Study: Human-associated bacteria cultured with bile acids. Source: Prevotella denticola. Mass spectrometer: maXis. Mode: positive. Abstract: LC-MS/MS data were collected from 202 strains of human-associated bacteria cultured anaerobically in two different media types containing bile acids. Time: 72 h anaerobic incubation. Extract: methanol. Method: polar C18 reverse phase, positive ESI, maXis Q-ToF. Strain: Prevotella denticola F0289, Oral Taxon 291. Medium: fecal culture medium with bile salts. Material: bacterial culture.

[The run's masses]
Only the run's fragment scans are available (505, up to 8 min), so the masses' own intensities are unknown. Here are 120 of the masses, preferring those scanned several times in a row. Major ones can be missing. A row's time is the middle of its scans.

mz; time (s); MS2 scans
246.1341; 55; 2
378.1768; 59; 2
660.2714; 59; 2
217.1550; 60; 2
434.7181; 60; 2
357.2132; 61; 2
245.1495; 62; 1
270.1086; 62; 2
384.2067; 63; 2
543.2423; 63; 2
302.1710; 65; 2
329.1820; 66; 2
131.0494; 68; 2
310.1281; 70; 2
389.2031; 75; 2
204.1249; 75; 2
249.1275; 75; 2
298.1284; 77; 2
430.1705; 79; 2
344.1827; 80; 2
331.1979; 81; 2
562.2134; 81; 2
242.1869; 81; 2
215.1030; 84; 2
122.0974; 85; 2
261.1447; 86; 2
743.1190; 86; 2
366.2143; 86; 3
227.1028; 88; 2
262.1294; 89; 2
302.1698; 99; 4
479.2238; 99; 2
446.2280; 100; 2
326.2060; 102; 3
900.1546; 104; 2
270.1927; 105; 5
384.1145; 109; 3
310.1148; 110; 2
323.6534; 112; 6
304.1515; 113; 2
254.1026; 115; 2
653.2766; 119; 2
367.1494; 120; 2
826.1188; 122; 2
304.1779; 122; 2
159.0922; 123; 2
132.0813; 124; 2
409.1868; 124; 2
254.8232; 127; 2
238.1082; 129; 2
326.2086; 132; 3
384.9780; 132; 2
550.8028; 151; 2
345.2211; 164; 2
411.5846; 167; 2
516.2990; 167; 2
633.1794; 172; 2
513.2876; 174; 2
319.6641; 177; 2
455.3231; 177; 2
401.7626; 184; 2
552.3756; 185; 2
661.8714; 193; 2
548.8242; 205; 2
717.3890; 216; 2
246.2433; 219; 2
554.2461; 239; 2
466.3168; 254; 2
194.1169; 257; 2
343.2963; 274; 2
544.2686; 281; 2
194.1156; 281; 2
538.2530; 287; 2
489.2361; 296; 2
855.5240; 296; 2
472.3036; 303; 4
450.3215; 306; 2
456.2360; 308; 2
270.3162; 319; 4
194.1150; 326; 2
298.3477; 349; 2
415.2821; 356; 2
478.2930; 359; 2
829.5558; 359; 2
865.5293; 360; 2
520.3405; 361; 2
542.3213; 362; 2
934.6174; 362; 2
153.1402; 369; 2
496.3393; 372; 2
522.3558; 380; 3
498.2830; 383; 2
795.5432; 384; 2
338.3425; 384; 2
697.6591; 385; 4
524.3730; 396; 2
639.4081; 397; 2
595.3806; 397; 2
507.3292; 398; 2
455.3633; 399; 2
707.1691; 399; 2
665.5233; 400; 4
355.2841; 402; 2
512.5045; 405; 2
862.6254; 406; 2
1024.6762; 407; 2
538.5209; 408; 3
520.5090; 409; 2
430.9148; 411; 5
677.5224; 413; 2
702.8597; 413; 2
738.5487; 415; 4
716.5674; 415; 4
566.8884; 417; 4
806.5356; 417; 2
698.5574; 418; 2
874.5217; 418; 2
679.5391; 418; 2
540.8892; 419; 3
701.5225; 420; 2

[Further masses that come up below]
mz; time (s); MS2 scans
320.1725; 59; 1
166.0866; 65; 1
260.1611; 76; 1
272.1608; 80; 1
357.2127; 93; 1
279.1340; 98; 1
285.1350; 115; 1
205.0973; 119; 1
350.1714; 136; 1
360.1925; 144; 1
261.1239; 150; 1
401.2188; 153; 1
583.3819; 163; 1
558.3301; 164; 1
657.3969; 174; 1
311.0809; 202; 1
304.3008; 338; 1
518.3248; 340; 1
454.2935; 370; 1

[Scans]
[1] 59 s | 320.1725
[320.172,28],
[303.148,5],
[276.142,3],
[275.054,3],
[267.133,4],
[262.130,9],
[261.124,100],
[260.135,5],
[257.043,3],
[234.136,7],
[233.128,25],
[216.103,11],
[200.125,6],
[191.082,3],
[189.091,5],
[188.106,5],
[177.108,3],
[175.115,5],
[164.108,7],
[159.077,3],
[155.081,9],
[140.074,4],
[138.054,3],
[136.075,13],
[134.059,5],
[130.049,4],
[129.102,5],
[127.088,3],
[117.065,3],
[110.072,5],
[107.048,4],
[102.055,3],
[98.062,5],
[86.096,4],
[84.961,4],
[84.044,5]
Tentatively N=C(N)NCCCC1NC(=O)C(Cc2ccc(O)cc2)NC1=O or a related isomer (C15H21N5O3, [M+H]+).
Peak formulas, by exact mass:
  m/z 84.044 C4H6NO+
  m/z 110.072 C5H8N3+
  m/z 129.102 C6H13N2O+ (loss of C9H9N3O2)
  m/z 136.075 C6H8N4+•
  m/z 164.108 C10H14NO+ (loss of C5H8N4O2)
  m/z 189.091 C12H13O2+ (loss of C3H9N5O)
  m/z 216.103 C13H14NO2+ (loss of C2H8N4O)
  m/z 233.128 C13H17N2O2+ (loss of C2H5N3O)
  m/z 234.136 C11H16N5O+ (loss of C4H6O2)
  m/z 261.124 C14H17N2O3+ (loss of CH5N3)
  m/z 320.172 C15H22N5O3+ (precursor)

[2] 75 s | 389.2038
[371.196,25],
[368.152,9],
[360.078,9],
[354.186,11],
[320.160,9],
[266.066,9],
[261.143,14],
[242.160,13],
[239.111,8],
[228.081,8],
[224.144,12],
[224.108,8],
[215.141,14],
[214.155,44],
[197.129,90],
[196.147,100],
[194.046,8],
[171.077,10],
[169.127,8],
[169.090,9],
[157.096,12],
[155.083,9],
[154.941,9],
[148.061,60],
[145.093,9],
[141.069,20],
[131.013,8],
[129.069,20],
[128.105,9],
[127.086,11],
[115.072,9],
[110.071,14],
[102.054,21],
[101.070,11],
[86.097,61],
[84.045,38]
Tentatively Gln-Leu-Glu, CC(C)CC(NC(=O)C(N)CCC(N)=O)C(=O)NC(CCC(=O)O)C(=O)O or a related isomer (C16H28N4O7, [M+H]+). A better scan would help confirm this.
Peak formulas, by exact mass:
  m/z 84.045 C4H6NO+
  m/z 86.097 C5H12N+
  m/z 110.071 C5H8N3+
  m/z 141.069 C11H9+
  m/z 148.061 C5H10NO4+
  m/z 155.083 C7H11N2O2+
  m/z 171.077 C7H11N2O3+
  m/z 194.046 C9H8NO4+
  m/z 197.129 C10H17N2O2+ (loss of C6H12N2O5)
  m/z 214.155 C10H20N3O2+ (loss of C6H9NO5)
  m/z 224.108 C15H14NO+
Candidates for C16H28N4O7 [M+H]+, with the chance of each:
  Gln-Leu-Glu, CC(C)CC(NC(=O)C(N)CCC(N)=O)C(=O)NC(CCC(=O)O)C(=O)O (37%)
  Gln-Ile-Glu, CCC(C)C(NC(=O)C(N)CCC(N)=O)C(=O)NC(CCC(=O)O)C(=O)O (4%)
  none of these (59%)

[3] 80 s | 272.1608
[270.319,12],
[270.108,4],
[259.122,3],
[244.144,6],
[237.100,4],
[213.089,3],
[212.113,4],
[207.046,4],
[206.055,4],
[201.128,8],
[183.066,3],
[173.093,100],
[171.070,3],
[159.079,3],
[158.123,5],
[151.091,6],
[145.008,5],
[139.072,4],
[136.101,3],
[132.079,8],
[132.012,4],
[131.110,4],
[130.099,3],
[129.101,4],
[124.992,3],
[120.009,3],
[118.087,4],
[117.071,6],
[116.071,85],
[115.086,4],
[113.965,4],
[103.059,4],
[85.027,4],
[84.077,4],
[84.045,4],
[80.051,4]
Tentatively Val-Gly-Pro, CC(C)C(N)C(=O)NCC(=O)N1CCCC1C(=O)O or a related isomer (C12H21N3O4, [M+H]+).
Peak formulas, by exact mass:
  m/z 115.086 C5H11N2O+ (loss of C7H11NO3)
  m/z 116.071 C5H10NO2+ (loss of C7H12N2O2)
  m/z 173.093 C7H13N2O3+ (loss of C5H9NO)
Candidates for C12H21N3O4 [M+H]+, with the chance of each:
  Val-Gly-Pro, CC(C)C(N)C(=O)NCC(=O)N1CCCC1C(=O)O (40%)
  CC(C)(C)NC(=O)NCC(=O)N1CCCC1C(=O)O (3%)
  none of these (57%)

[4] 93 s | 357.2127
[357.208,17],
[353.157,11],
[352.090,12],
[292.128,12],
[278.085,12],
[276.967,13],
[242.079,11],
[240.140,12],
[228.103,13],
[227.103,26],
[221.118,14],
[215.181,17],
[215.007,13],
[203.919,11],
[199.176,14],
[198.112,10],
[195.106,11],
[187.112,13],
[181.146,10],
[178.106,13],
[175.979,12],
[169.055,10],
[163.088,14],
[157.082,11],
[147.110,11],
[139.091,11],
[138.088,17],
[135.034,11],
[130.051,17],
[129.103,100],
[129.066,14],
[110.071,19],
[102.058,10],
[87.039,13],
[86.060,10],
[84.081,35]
Tentatively Ile-Pro-Gln, CCC(C)C(N)C(=O)N1CCCC1C(=O)NC(CCC(N)=O)C(=O)O or a related isomer (C16H28N4O5, [M+H]+). A better scan would help confirm this.
Peak formulas, by exact mass:
  m/z 84.081 C5H10N+
  m/z 86.060 C4H8NO+
  m/z 110.071 C5H8N3+
  m/z 129.066 C5H9N2O2+
  m/z 129.103 C6H13N2O+
  m/z 138.088 C3H12N3O3+
  m/z 187.112 C13H15O+
  m/z 221.118 C13H17O3+ (loss of C3H12N4O2)
  m/z 227.103 C10H15N2O4+ (loss of C6H14N2O)
  m/z 228.103 C14H14NO2+
Candidates for C16H28N4O5 [M+H]+, with the chance of each:
  Ile-Pro-Gln, CCC(C)C(N)C(=O)N1CCCC1C(=O)NC(CCC(N)=O)C(=O)O (31%)
  Leu-Pro-Gln, CC(C)CC(N)C(=O)N1CCCC1C(=O)NC(CCC(N)=O)C(=O)O (16%)
  none of these (53%)

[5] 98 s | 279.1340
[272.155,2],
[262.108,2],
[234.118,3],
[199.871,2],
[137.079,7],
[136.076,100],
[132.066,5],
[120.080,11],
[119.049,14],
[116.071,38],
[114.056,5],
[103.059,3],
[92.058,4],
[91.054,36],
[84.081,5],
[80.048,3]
[M+H]+ of C14H18N2O4. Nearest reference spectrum tyrosyl-proline, NC(Cc1ccc(O)cc1)C(=O)N1CCCC1C(=O)O; the fit is partial, so an isomer is as likely.
Peak formulas, by exact mass:
  m/z 84.081 C5H10N+ (loss of C9H9NO4)
  m/z 91.054 C7H7+ (loss of C7H12N2O4)
  m/z 114.056 C5H8NO2+ (loss of C9H11NO2)
  m/z 116.071 C5H10NO2+ (loss of C9H9NO2)
  m/z 119.049 C8H7O+ (loss of C6H12N2O3)
  m/z 132.066 C5H10NO3+ (loss of C9H9NO)
  m/z 136.076 C8H10NO+ (loss of C6H9NO3)
  m/z 262.108 C14H16NO4+ (loss of NH3)

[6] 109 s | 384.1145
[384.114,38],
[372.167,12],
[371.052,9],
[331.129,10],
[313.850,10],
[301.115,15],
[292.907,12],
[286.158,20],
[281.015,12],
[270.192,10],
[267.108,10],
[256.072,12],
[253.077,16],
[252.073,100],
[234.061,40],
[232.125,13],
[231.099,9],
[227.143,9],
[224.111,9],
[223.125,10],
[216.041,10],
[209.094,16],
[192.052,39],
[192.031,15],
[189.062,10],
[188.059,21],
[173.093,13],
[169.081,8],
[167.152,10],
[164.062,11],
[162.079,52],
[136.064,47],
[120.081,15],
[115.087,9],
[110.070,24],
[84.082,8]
S-N6-succinyladenosine, O=C(O)CC(Nc1ncnc2c1ncn2C1OC(CO)C(O)C1O)C(=O)O; C14H17N5O8, [M+H]+. No standard was run.
Peak formulas, by exact mass:
  m/z 84.082 C5H10N+
  m/z 115.087 C5H11N2O+
  m/z 120.081 C8H10N+
  m/z 136.064 C7H8N2O+•
  m/z 173.093 C7H13N2O3+
  m/z 188.059 C10H8N2O2+•
  m/z 209.094 C10H13N2O3+ (loss of C4H5N3O5)
  m/z 216.041 C10H6N3O3+ (loss of C4H12N2O5)
  m/z 231.099 C9H15N2O5+ (loss of C5H3N3O3)
  m/z 234.061 C8H12NO7+ (loss of C6H6N4O)
  m/z 256.072 C13H10N3O3+
  m/z 281.015 C9H5N4O7+ (loss of C5H13NO)
  m/z 301.115 C11H17N4O6+ (loss of C3HNO2)
  m/z 384.114 C14H18N5O8+ (precursor)
Candidates for C14H17N5O8 [M+H]+, with the chance of each:
  S-N6-succinyladenosine, O=C(O)CC(Nc1ncnc2c1ncn2C1OC(CO)C(O)C1O)C(=O)O (94%)
  none of these (6%)

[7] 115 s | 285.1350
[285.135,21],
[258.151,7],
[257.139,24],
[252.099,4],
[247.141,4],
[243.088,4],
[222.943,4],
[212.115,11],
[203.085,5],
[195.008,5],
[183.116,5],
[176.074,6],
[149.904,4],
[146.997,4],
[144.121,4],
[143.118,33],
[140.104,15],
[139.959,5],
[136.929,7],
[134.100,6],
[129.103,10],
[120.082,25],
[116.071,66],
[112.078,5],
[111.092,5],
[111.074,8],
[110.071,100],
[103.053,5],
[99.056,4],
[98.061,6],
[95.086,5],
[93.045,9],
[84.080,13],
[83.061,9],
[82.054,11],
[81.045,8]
Tentatively CYCLO(-HIS-PHE), O=C1NC(Cc2cnc[nH]2)C(=O)NC1Cc1ccccc1 or a related isomer (C15H16N4O2, [M+H]+). Likely class: Carboxylic acids and derivatives.
Peak formulas, by exact mass:
  m/z 81.045 C4H5N2+
  m/z 83.061 C4H7N2+
  m/z 84.080 C5H10N+
  m/z 93.045 C5H5N2+ (loss of C10H12N2O2)
  m/z 95.086 C7H11+ (loss of C8H6N4O2)
  m/z 99.056 C4H7N2O+ (loss of C11H10N2O)
  m/z 110.071 C5H8N3+ (loss of C10H9NO2)
  m/z 111.092 C6H11N2+ (loss of C9H6N2O2)
  m/z 116.071 C5H10NO2+ (loss of C10H7N3)
  m/z 243.088 C12H11N4O2+ (loss of C3H6)
  m/z 285.135 C15H17N4O2+ (precursor)

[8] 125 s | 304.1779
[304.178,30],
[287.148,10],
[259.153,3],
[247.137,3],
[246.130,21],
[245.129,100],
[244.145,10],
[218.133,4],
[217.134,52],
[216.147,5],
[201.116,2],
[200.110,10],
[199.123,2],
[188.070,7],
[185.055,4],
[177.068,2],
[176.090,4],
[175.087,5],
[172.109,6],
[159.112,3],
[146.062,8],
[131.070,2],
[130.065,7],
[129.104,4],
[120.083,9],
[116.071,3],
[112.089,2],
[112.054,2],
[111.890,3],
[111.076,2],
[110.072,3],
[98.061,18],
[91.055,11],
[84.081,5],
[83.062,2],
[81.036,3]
Likely N=C(N)NCCCC1NC(=O)C(Cc2ccccc2)NC1=O or a close isomer (C15H21N5O2, [M+H]+).
Peak formulas, by exact mass:
  m/z 84.081 C5H10N+
  m/z 91.055 C7H7+
  m/z 98.061 C5H8NO+
  m/z 129.104 C6H13N2O+ (loss of C9H9N3O)
  m/z 130.065 C9H8N+ (loss of C6H14N4O2)
  m/z 172.109 C7H14N3O2+ (loss of C8H8N2)
  m/z 175.087 C10H11N2O+ (loss of C5H11N3O)
  m/z 216.147 C8H18N5O2+ (loss of C7H4)
  m/z 217.134 C13H17N2O+ (loss of C2H5N3O)
  m/z 244.145 C14H18N3O+ (loss of CH4N2O)
  m/z 245.129 C14H17N2O2+ (loss of CH5N3)
  m/z 304.178 C15H22N5O2+ (precursor)

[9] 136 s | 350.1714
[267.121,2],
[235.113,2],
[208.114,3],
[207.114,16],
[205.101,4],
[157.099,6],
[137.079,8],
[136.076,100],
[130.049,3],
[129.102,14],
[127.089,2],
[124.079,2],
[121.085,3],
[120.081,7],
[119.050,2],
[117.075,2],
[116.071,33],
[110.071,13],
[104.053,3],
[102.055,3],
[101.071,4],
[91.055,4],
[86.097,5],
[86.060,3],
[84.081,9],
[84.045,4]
Tentatively Ala-Tyr-Pro, CC(N)C(=O)NC(Cc1ccc(O)cc1)C(=O)N1CCCC1C(=O)O or a related isomer (C17H23N3O5, [M+H]+).
Peak formulas, by exact mass:
  m/z 84.081 C5H10N+
  m/z 86.097 C5H12N+
  m/z 110.071 C5H8N3+
  m/z 116.071 C5H10NO2+
  m/z 120.081 C8H10N+
  m/z 129.102 C6H13N2O+
  m/z 136.076 C8H10NO+
  m/z 207.114 C11H15N2O2+ (loss of C6H9NO3)
Candidates for C17H23N3O5 [M+H]+, with the chance of each:
  Ala-Tyr-Pro, CC(N)C(=O)NC(Cc1ccc(O)cc1)C(=O)N1CCCC1C(=O)O (27%)
  Tyr-Ala-Pro, CC(NC(=O)C(N)Cc1ccc(O)cc1)C(=O)N1CCCC1C(=O)O (14%)
  none of these (59%)

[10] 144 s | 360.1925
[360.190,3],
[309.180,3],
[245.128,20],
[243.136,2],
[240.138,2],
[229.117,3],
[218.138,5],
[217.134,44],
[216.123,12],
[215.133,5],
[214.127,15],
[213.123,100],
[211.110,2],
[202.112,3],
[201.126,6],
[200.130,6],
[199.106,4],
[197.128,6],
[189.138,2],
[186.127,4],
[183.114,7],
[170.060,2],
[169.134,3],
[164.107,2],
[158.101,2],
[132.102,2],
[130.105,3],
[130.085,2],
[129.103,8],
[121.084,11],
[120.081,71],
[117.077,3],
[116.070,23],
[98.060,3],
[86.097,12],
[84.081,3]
Likely Phe-Pro-Pro, NC(Cc1ccccc1)C(=O)N1CCCC1C(=O)N1CCCC1C(=O)O or a close isomer (C19H25N3O4, [M+H]+).
Peak formulas, by exact mass:
  m/z 86.097 C5H12N+
  m/z 116.070 C5H10NO2+
  m/z 120.081 C8H10N+
  m/z 129.103 C6H13N2O+
  m/z 183.114 C9H15N2O2+ (loss of C10H11NO2)
  m/z 197.128 C10H17N2O2+ (loss of C9H9NO2)
  m/z 213.123 C10H17N2O3+ (loss of C9H9NO)
  m/z 216.123 C10H18NO4+ (loss of C9H8N2)
  m/z 217.134 C13H17N2O+ (loss of C6H9NO3)
  m/z 245.128 C14H17N2O2+ (loss of C5H9NO2)
  m/z 360.190 C19H26N3O4+ (precursor)

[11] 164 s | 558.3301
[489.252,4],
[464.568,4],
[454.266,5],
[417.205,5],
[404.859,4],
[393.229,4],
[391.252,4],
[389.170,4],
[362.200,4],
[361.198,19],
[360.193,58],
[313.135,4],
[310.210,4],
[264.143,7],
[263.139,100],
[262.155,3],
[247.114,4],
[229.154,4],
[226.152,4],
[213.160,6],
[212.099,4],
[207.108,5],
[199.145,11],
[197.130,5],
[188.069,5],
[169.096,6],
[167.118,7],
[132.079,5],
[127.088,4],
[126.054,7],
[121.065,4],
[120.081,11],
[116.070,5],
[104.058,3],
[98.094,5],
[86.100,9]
Tentatively CC(C)C(N)C(=O)NC(C(=O)N1CCCC1C(=O)N1CCCC1C(=O)NC(Cc1ccccc1)C(=O)O)C(C)C or a related isomer (C29H43N5O6, [M+H]+). A better scan would help confirm this.
Peak formulas, by exact mass:
  m/z 120.081 C8H10N+
  m/z 167.118 C9H15N2O+
  m/z 197.130 C10H17N2O2+
  m/z 199.145 C10H19N2O2+
  m/z 213.160 C11H21N2O2+
  m/z 226.152 C6H20N5O4+
  m/z 263.139 C14H19N2O3+
  m/z 360.193 C19H26N3O4+ (loss of C10H18N2O2)
Candidates for C29H43N5O6 [M+H]+, with the chance of each:
  CC(C)C(N)C(=O)NC(C(=O)N1CCCC1C(=O)N1CCCC1C(=O)NC(Cc1ccccc1)C(=O)O)C(C)C (36%)
  none of these (64%)

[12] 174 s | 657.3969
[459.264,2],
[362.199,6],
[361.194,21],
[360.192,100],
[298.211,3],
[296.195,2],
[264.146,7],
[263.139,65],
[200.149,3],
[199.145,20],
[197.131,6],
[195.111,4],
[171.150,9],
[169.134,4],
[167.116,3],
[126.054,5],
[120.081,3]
Likely CC(C)C(N)C(=O)NC(C(=O)NC(C(=O)N1CCCC1C(=O)N1CCCC1C(=O)NC(Cc1ccccc1)C(=O)O)C(C)C)C(C)C or a close isomer (C34H52N6O7, [M+H]+).
Peak formulas, by exact mass:
  m/z 169.134 C9H17N2O+
  m/z 171.150 C9H19N2O+
  m/z 199.145 C10H19N2O2+
  m/z 263.139 C14H19N2O3+
  m/z 264.146 C12H18N5O2+
  m/z 360.192 C19H26N3O4+

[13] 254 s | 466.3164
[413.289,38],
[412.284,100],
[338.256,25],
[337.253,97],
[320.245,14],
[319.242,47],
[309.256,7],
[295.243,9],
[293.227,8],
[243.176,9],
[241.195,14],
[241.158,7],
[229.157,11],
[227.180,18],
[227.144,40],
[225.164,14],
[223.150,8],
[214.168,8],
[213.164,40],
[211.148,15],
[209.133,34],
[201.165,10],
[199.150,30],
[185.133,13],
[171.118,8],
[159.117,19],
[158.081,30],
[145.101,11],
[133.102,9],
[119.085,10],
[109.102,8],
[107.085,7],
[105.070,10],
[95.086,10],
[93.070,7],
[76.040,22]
[M+H]+, C26H43NO6, CC(CCC(=O)NCC(=O)O)C1CCC2C3C(O)CC4CC(O)CCC4(C)C3CC(O)C12C, glycocholic acid [level 2].
Peak formulas, by exact mass:
  m/z 76.040 C2H6NO2+
  m/z 93.070 C7H9+
  m/z 95.086 C7H11+
  m/z 105.070 C8H9+
  m/z 107.085 C8H11+
  m/z 109.102 C8H13+
  m/z 119.085 C9H11+
  m/z 133.102 C10H13+
  m/z 145.101 C11H13+
  m/z 158.081 C7H12NO3+ from *C(C)CCC(=O)NCC(=O)O
  m/z 159.117 C12H15+
  m/z 185.133 C14H17+
  m/z 201.165 C15H21+
  m/z 209.133 C16H17+
  m/z 211.148 C16H19+
  m/z 213.164 C16H21+
  m/z 223.150 C17H19+
  m/z 225.164 C17H21+
  m/z 227.144 C16H19O+
  m/z 227.180 C17H23+
  m/z 241.158 C17H21O+
  m/z 337.253 C24H33O+
  m/z 412.284 C26H38NO3+ (loss of 3 H2O)

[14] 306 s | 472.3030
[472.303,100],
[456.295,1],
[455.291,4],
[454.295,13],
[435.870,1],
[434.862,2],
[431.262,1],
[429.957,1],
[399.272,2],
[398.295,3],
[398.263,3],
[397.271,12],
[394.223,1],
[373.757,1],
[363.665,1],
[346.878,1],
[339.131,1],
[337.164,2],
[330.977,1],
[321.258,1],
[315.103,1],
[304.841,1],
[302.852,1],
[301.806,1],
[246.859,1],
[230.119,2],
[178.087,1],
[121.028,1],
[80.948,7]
Likely glycodeoxycholic acid, CC(CCC(=O)NCC(=O)O)C1CCC2C3CCC4CC(O)CCC4(C)C3CC(O)C12C or a close isomer (C26H43NO5, [M+Na]+).

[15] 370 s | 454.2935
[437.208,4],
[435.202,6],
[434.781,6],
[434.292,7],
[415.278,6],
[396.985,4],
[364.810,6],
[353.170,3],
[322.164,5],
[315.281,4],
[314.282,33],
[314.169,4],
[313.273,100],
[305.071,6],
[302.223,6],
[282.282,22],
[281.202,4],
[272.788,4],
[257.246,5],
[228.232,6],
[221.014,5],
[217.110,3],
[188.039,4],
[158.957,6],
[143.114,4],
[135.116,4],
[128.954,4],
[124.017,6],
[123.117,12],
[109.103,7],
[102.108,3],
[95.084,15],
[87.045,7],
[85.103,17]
Lipid: LPE 16:0 (C21H44NO7P, [M+H]+).
Peak formulas, by exact mass:
  m/z 123.117 C9H15+
  m/z 124.017 C2H7NO3P+
  m/z 228.232 C14H30NO+

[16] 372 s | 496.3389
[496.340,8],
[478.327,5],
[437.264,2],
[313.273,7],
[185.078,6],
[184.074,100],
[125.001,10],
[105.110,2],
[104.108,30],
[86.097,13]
[M+H]+ of LPC 16:0, C24H50NO7P (rule-based lipid annotation).
Peak formulas, by exact mass:
  m/z 86.097 C5H12N+
  m/z 104.108 C5H14NO+
  m/z 125.001 C2H6O4P+
  m/z 184.074 C5H15NO4P+
  m/z 496.340 C24H51NO7P+ (precursor)

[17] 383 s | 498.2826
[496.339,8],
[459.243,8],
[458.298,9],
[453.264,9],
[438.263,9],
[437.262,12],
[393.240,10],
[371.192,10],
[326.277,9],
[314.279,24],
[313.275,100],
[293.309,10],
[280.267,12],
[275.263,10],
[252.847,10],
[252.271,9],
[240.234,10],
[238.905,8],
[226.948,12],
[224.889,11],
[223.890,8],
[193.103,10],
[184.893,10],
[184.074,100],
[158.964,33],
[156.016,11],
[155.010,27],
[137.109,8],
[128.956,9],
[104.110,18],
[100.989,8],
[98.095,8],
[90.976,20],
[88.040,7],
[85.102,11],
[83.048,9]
Tentatively the lipid LPS 16:0 (C22H44NO9P, [M+H]+).
Peak formulas, by exact mass:
  m/z 85.102 C6H13+
  m/z 88.040 C3H6NO2+
  m/z 155.010 C3H8O5P+
  m/z 184.074 C5H15NO4P+
  m/z 240.234 C15H30NO+
  m/z 313.275 C19H37O3+ (loss of C3H8NO6P)
  m/z 438.263 C20H41NO7P+ (loss of C2H4O2)
  m/z 453.264 C21H42O8P+ (loss of CH3NO)

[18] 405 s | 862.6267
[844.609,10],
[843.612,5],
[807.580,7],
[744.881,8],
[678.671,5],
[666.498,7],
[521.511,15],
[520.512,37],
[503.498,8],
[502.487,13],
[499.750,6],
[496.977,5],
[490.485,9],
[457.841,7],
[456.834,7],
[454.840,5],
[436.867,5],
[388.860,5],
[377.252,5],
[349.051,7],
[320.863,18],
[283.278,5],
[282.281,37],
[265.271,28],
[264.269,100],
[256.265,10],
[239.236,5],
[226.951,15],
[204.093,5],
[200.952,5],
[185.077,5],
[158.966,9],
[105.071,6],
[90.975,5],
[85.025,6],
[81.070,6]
Likely the lipid Hex2Cer 34:1;O2 (C46H87NO13, [M+H]+).

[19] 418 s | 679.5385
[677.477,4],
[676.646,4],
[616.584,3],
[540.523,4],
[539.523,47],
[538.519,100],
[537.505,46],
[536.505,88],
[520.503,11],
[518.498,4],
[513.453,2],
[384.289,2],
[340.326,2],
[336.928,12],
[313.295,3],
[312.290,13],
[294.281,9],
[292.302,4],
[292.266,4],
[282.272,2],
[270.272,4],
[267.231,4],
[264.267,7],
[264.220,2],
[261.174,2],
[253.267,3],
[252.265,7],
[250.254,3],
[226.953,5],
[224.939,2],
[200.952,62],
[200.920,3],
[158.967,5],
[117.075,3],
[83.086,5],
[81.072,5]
Lipid PE-Cer 34:0;O3 (C36H75N2O7P, [M+H]+); chains and positions are not fixed.
Peak formulas, by exact mass:
  m/z 83.086 C6H11+
  m/z 312.290 C19H38NO2+
  m/z 536.505 C34H66NO3+
  m/z 538.519 C34H68NO3+ (loss of C2H8NO4P)

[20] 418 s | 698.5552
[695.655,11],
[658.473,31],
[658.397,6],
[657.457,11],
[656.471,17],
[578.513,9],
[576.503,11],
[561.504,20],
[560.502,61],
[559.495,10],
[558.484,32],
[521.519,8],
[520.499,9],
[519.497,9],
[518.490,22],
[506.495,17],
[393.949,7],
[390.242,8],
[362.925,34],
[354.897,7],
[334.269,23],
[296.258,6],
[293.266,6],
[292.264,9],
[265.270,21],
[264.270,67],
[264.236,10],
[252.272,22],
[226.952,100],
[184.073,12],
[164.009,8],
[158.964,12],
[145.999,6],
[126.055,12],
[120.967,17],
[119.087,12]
Level 3: HexCer 18:1;O2/16:1 | C40H75NO8 | [M+H]+. Double-bond positions are not determined.
Peak formulas, by exact mass:
  m/z 119.087 C9H11+
  m/z 126.055 C6H8NO2+
  m/z 264.270 C18H34N+
  m/z 292.264 C19H34NO+
  m/z 506.495 C33H64NO2+ (loss of C7H12O6)
  m/z 559.495 C33H67O6+ (loss of C7H9NO2)

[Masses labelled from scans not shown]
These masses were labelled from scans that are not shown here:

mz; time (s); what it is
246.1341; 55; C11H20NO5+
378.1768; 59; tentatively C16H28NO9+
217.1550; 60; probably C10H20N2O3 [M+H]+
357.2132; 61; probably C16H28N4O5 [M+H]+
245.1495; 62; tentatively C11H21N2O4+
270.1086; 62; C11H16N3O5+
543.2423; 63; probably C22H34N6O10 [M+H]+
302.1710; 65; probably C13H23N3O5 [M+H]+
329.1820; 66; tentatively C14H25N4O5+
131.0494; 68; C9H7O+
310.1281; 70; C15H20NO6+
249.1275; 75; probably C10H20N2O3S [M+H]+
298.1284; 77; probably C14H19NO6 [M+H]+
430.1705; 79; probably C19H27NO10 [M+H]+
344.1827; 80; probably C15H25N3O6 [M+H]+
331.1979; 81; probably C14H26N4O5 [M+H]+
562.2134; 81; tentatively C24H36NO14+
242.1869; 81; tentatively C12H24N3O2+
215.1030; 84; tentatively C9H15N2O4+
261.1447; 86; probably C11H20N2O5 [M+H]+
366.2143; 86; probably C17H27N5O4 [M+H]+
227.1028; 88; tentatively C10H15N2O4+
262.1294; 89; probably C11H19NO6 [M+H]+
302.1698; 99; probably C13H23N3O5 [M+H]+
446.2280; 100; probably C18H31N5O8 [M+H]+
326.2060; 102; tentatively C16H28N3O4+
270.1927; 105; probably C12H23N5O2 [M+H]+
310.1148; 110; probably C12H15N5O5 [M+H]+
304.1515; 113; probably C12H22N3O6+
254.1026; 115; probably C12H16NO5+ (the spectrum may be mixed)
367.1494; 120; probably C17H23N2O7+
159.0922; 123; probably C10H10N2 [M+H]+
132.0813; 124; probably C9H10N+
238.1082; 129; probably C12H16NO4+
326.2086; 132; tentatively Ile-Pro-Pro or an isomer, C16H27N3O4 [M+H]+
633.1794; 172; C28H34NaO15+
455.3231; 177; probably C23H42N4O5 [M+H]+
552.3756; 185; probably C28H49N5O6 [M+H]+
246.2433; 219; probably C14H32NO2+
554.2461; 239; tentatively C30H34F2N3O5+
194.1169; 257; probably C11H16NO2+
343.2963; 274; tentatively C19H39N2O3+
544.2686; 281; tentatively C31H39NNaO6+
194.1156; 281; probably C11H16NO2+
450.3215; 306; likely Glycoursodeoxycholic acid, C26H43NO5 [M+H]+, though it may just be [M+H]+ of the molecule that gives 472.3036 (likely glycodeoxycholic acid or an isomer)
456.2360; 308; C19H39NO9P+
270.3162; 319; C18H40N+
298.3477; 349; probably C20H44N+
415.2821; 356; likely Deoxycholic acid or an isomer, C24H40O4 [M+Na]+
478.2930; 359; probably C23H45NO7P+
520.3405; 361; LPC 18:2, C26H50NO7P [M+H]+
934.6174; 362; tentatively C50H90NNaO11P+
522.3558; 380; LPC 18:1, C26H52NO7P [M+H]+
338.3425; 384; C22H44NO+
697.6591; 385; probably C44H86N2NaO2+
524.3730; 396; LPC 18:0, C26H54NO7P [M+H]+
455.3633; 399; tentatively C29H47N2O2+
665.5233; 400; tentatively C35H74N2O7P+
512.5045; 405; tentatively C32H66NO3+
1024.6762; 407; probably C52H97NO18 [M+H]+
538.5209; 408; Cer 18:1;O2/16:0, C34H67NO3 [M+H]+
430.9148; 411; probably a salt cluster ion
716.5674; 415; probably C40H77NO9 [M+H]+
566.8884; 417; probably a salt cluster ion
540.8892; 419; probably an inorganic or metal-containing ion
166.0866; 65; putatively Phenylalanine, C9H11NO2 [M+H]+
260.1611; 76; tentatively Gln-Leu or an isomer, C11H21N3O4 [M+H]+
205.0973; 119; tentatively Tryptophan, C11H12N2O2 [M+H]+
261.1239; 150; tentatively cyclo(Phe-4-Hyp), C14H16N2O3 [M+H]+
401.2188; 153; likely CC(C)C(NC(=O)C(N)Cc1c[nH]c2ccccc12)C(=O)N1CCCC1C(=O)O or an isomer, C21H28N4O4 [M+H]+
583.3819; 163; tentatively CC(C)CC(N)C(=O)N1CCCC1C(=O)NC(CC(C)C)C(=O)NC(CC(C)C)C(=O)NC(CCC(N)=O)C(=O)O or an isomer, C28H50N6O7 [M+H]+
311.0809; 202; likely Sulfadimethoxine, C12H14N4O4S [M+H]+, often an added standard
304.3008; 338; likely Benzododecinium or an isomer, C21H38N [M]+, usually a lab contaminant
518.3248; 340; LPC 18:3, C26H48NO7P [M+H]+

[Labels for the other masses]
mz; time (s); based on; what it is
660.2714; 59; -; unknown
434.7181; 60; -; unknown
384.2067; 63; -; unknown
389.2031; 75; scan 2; tentatively Gln-Leu-Glu or an isomer, C16H28N4O7 [M+H]+
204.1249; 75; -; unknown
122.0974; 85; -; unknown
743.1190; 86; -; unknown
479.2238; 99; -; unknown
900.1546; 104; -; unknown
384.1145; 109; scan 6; S-N6-succinyladenosine, C14H17N5O8 [M+H]+
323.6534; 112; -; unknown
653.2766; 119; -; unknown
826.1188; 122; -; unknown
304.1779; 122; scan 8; likely N=C(N)NCCCC1NC(=O)C(Cc2ccccc2)NC1=O or an isomer, C15H21N5O2 [M+H]+
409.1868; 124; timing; probably [2M+H]+ of the molecule that gives 205.0973 (tentatively Tryptophan)
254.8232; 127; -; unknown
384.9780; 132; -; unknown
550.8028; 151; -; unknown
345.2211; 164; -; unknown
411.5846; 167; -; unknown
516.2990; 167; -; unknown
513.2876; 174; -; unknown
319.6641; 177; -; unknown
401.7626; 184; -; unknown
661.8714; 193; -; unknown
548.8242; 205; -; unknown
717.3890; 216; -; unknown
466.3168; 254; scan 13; putatively glycocholic acid, C26H43NO6 [M+H]+
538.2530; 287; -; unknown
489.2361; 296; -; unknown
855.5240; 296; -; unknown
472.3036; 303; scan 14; likely glycodeoxycholic acid or an isomer, C26H43NO5 [M+Na]+
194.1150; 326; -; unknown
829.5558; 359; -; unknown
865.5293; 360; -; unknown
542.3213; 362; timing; probably [M+Na]+ of the molecule that gives 520.3405 (LPC 18:2)
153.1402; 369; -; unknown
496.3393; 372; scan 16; LPC 16:0, C24H50NO7P [M+H]+
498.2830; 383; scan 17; tentatively LPS 16:0, C22H44NO9P [M+H]+
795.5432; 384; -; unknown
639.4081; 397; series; probably an ethoxylated polymer, one of a series 44.026 Da apart in neutral mass
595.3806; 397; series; probably an ethoxylated polymer, one of a series 44.026 Da apart in neutral mass
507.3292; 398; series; probably an ethoxylated polymer, one of a series 44.026 Da apart in neutral mass
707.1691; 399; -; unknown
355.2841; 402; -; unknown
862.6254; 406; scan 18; likely Hex2Cer 34:1;O2, C46H87NO13 [M+H]+
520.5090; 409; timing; probably [M+H-H2O]+ of the molecule that gives 538.5209 (Cer 18:1;O2/16:0)
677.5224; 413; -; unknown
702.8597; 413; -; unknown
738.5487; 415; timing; probably [M+Na]+ of the molecule that gives 716.5674 (C40H77NO9)
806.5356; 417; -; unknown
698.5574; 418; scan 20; HexCer 18:1;O2/16:1, C40H75NO8 [M+H]+
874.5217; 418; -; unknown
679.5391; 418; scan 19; PE-Cer 34:0;O3, C36H75N2O7P [M+H]+
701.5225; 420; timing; probably [M+Na]+ of the molecule that gives 679.5391 (PE-Cer 34:0;O3)
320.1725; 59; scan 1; tentatively N=C(N)NCCCC1NC(=O)C(Cc2ccc(O)cc2)NC1=O or an isomer, C15H21N5O3 [M+H]+
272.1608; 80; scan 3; tentatively Val-Gly-Pro or an isomer, C12H21N3O4 [M+H]+
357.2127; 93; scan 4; tentatively Ile-Pro-Gln or an isomer, C16H28N4O5 [M+H]+
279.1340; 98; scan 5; tentatively tyrosyl-proline or an isomer, C14H18N2O4 [M+H]+
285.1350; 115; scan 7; tentatively CYCLO(-HIS-PHE) or an isomer, C15H16N4O2 [M+H]+
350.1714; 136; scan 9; tentatively Ala-Tyr-Pro or an isomer, C17H23N3O5 [M+H]+
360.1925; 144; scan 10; likely Phe-Pro-Pro or an isomer, C19H25N3O4 [M+H]+
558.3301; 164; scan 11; tentatively CC(C)C(N)C(=O)NC(C(=O)N1CCCC1C(=O)N1CCCC1C(=O)NC(Cc1ccccc1)C(=O)O)C(C)C or an isomer, C29H43N5O6 [M+H]+
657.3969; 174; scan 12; likely CC(C)C(N)C(=O)NC(C(=O)NC(C(=O)N1CCCC1C(=O)N1CCCC1C(=O)NC(Cc1ccccc1)C(=O)O)C(C)C)C(C)C or an isomer, C34H52N6O7 [M+H]+
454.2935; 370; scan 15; LPE 16:0, C21H44NO7P [M+H]+

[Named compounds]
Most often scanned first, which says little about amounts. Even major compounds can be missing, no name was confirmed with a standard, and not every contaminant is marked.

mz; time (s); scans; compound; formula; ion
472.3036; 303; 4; likely glycodeoxycholic acid or an isomer; C26H43NO5; [M+Na]+
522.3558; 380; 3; LPC 18:1; C26H52NO7P; [M+H]+
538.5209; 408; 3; Cer 18:1;O2/16:0; C34H67NO3; [M+H]+
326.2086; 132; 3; tentatively Ile-Pro-Pro or an isomer; C16H27N3O4; [M+H]+
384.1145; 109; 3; S-N6-succinyladenosine; C14H17N5O8; [M+H]+
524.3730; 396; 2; LPC 18:0; C26H54NO7P; [M+H]+
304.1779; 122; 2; likely N=C(N)NCCCC1NC(=O)C(Cc2ccccc2)NC1=O or an isomer; C15H21N5O2; [M+H]+
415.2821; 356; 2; likely Deoxycholic acid or an isomer; C24H40O4; [M+Na]+
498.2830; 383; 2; tentatively LPS 16:0; C22H44NO9P; [M+H]+
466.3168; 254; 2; putatively glycocholic acid; C26H43NO6; [M+H]+
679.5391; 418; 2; PE-Cer 34:0;O3; C36H75N2O7P; [M+H]+
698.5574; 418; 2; HexCer 18:1;O2/16:1; C40H75NO8; [M+H]+
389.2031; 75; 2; tentatively Gln-Leu-Glu or an isomer; C16H28N4O7; [M+H]+
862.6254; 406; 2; likely Hex2Cer 34:1;O2; C46H87NO13; [M+H]+
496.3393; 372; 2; LPC 16:0; C24H50NO7P; [M+H]+
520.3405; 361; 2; LPC 18:2; C26H50NO7P; [M+H]+
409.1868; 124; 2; tentatively Tryptophan; C11H12N2O2; probably [2M+H]+
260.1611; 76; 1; tentatively Gln-Leu or an isomer; C11H21N3O4; [M+H]+
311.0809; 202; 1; likely Sulfadimethoxine, often an added standard; C12H14N4O4S; [M+H]+
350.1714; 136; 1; tentatively Ala-Tyr-Pro or an isomer; C17H23N3O5; [M+H]+
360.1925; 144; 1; likely Phe-Pro-Pro or an isomer; C19H25N3O4; [M+H]+
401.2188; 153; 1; likely CC(C)C(NC(=O)C(N)Cc1c[nH]c2ccccc12)C(=O)N1CCCC1C(=O)O or an isomer; C21H28N4O4; [M+H]+
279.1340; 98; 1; tentatively tyrosyl-proline or an isomer; C14H18N2O4; [M+H]+
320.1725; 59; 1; tentatively N=C(N)NCCCC1NC(=O)C(Cc2ccc(O)cc2)NC1=O or an isomer; C15H21N5O3; [M+H]+
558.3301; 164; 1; tentatively CC(C)C(N)C(=O)NC(C(=O)N1CCCC1C(=O)N1CCCC1C(=O)NC(Cc1ccccc1)C(=O)O)C(C)C or an isomer; C29H43N5O6; [M+H]+
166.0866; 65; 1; putatively Phenylalanine; C9H11NO2; [M+H]+
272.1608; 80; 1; tentatively Val-Gly-Pro or an isomer; C12H21N3O4; [M+H]+
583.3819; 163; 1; tentatively CC(C)CC(N)C(=O)N1CCCC1C(=O)NC(CC(C)C)C(=O)NC(CC(C)C)C(=O)NC(CCC(N)=O)C(=O)O or an isomer; C28H50N6O7; [M+H]+
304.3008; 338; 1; likely Benzododecinium or an isomer, usually a lab contaminant; C21H38N; [M]+
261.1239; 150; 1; tentatively cyclo(Phe-4-Hyp); C14H16N2O3; [M+H]+
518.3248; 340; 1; LPC 18:3; C26H48NO7P; [M+H]+
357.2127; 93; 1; tentatively Ile-Pro-Gln or an isomer; C16H28N4O5; [M+H]+
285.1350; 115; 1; tentatively CYCLO(-HIS-PHE) or an isomer; C15H16N4O2; [M+H]+
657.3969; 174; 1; likely CC(C)C(N)C(=O)NC(C(=O)NC(C(=O)N1CCCC1C(=O)N1CCCC1C(=O)NC(Cc1ccccc1)C(=O)O)C(C)C)C(C)C or an isomer; C34H52N6O7; [M+H]+
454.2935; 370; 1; LPE 16:0; C21H44NO7P; [M+H]+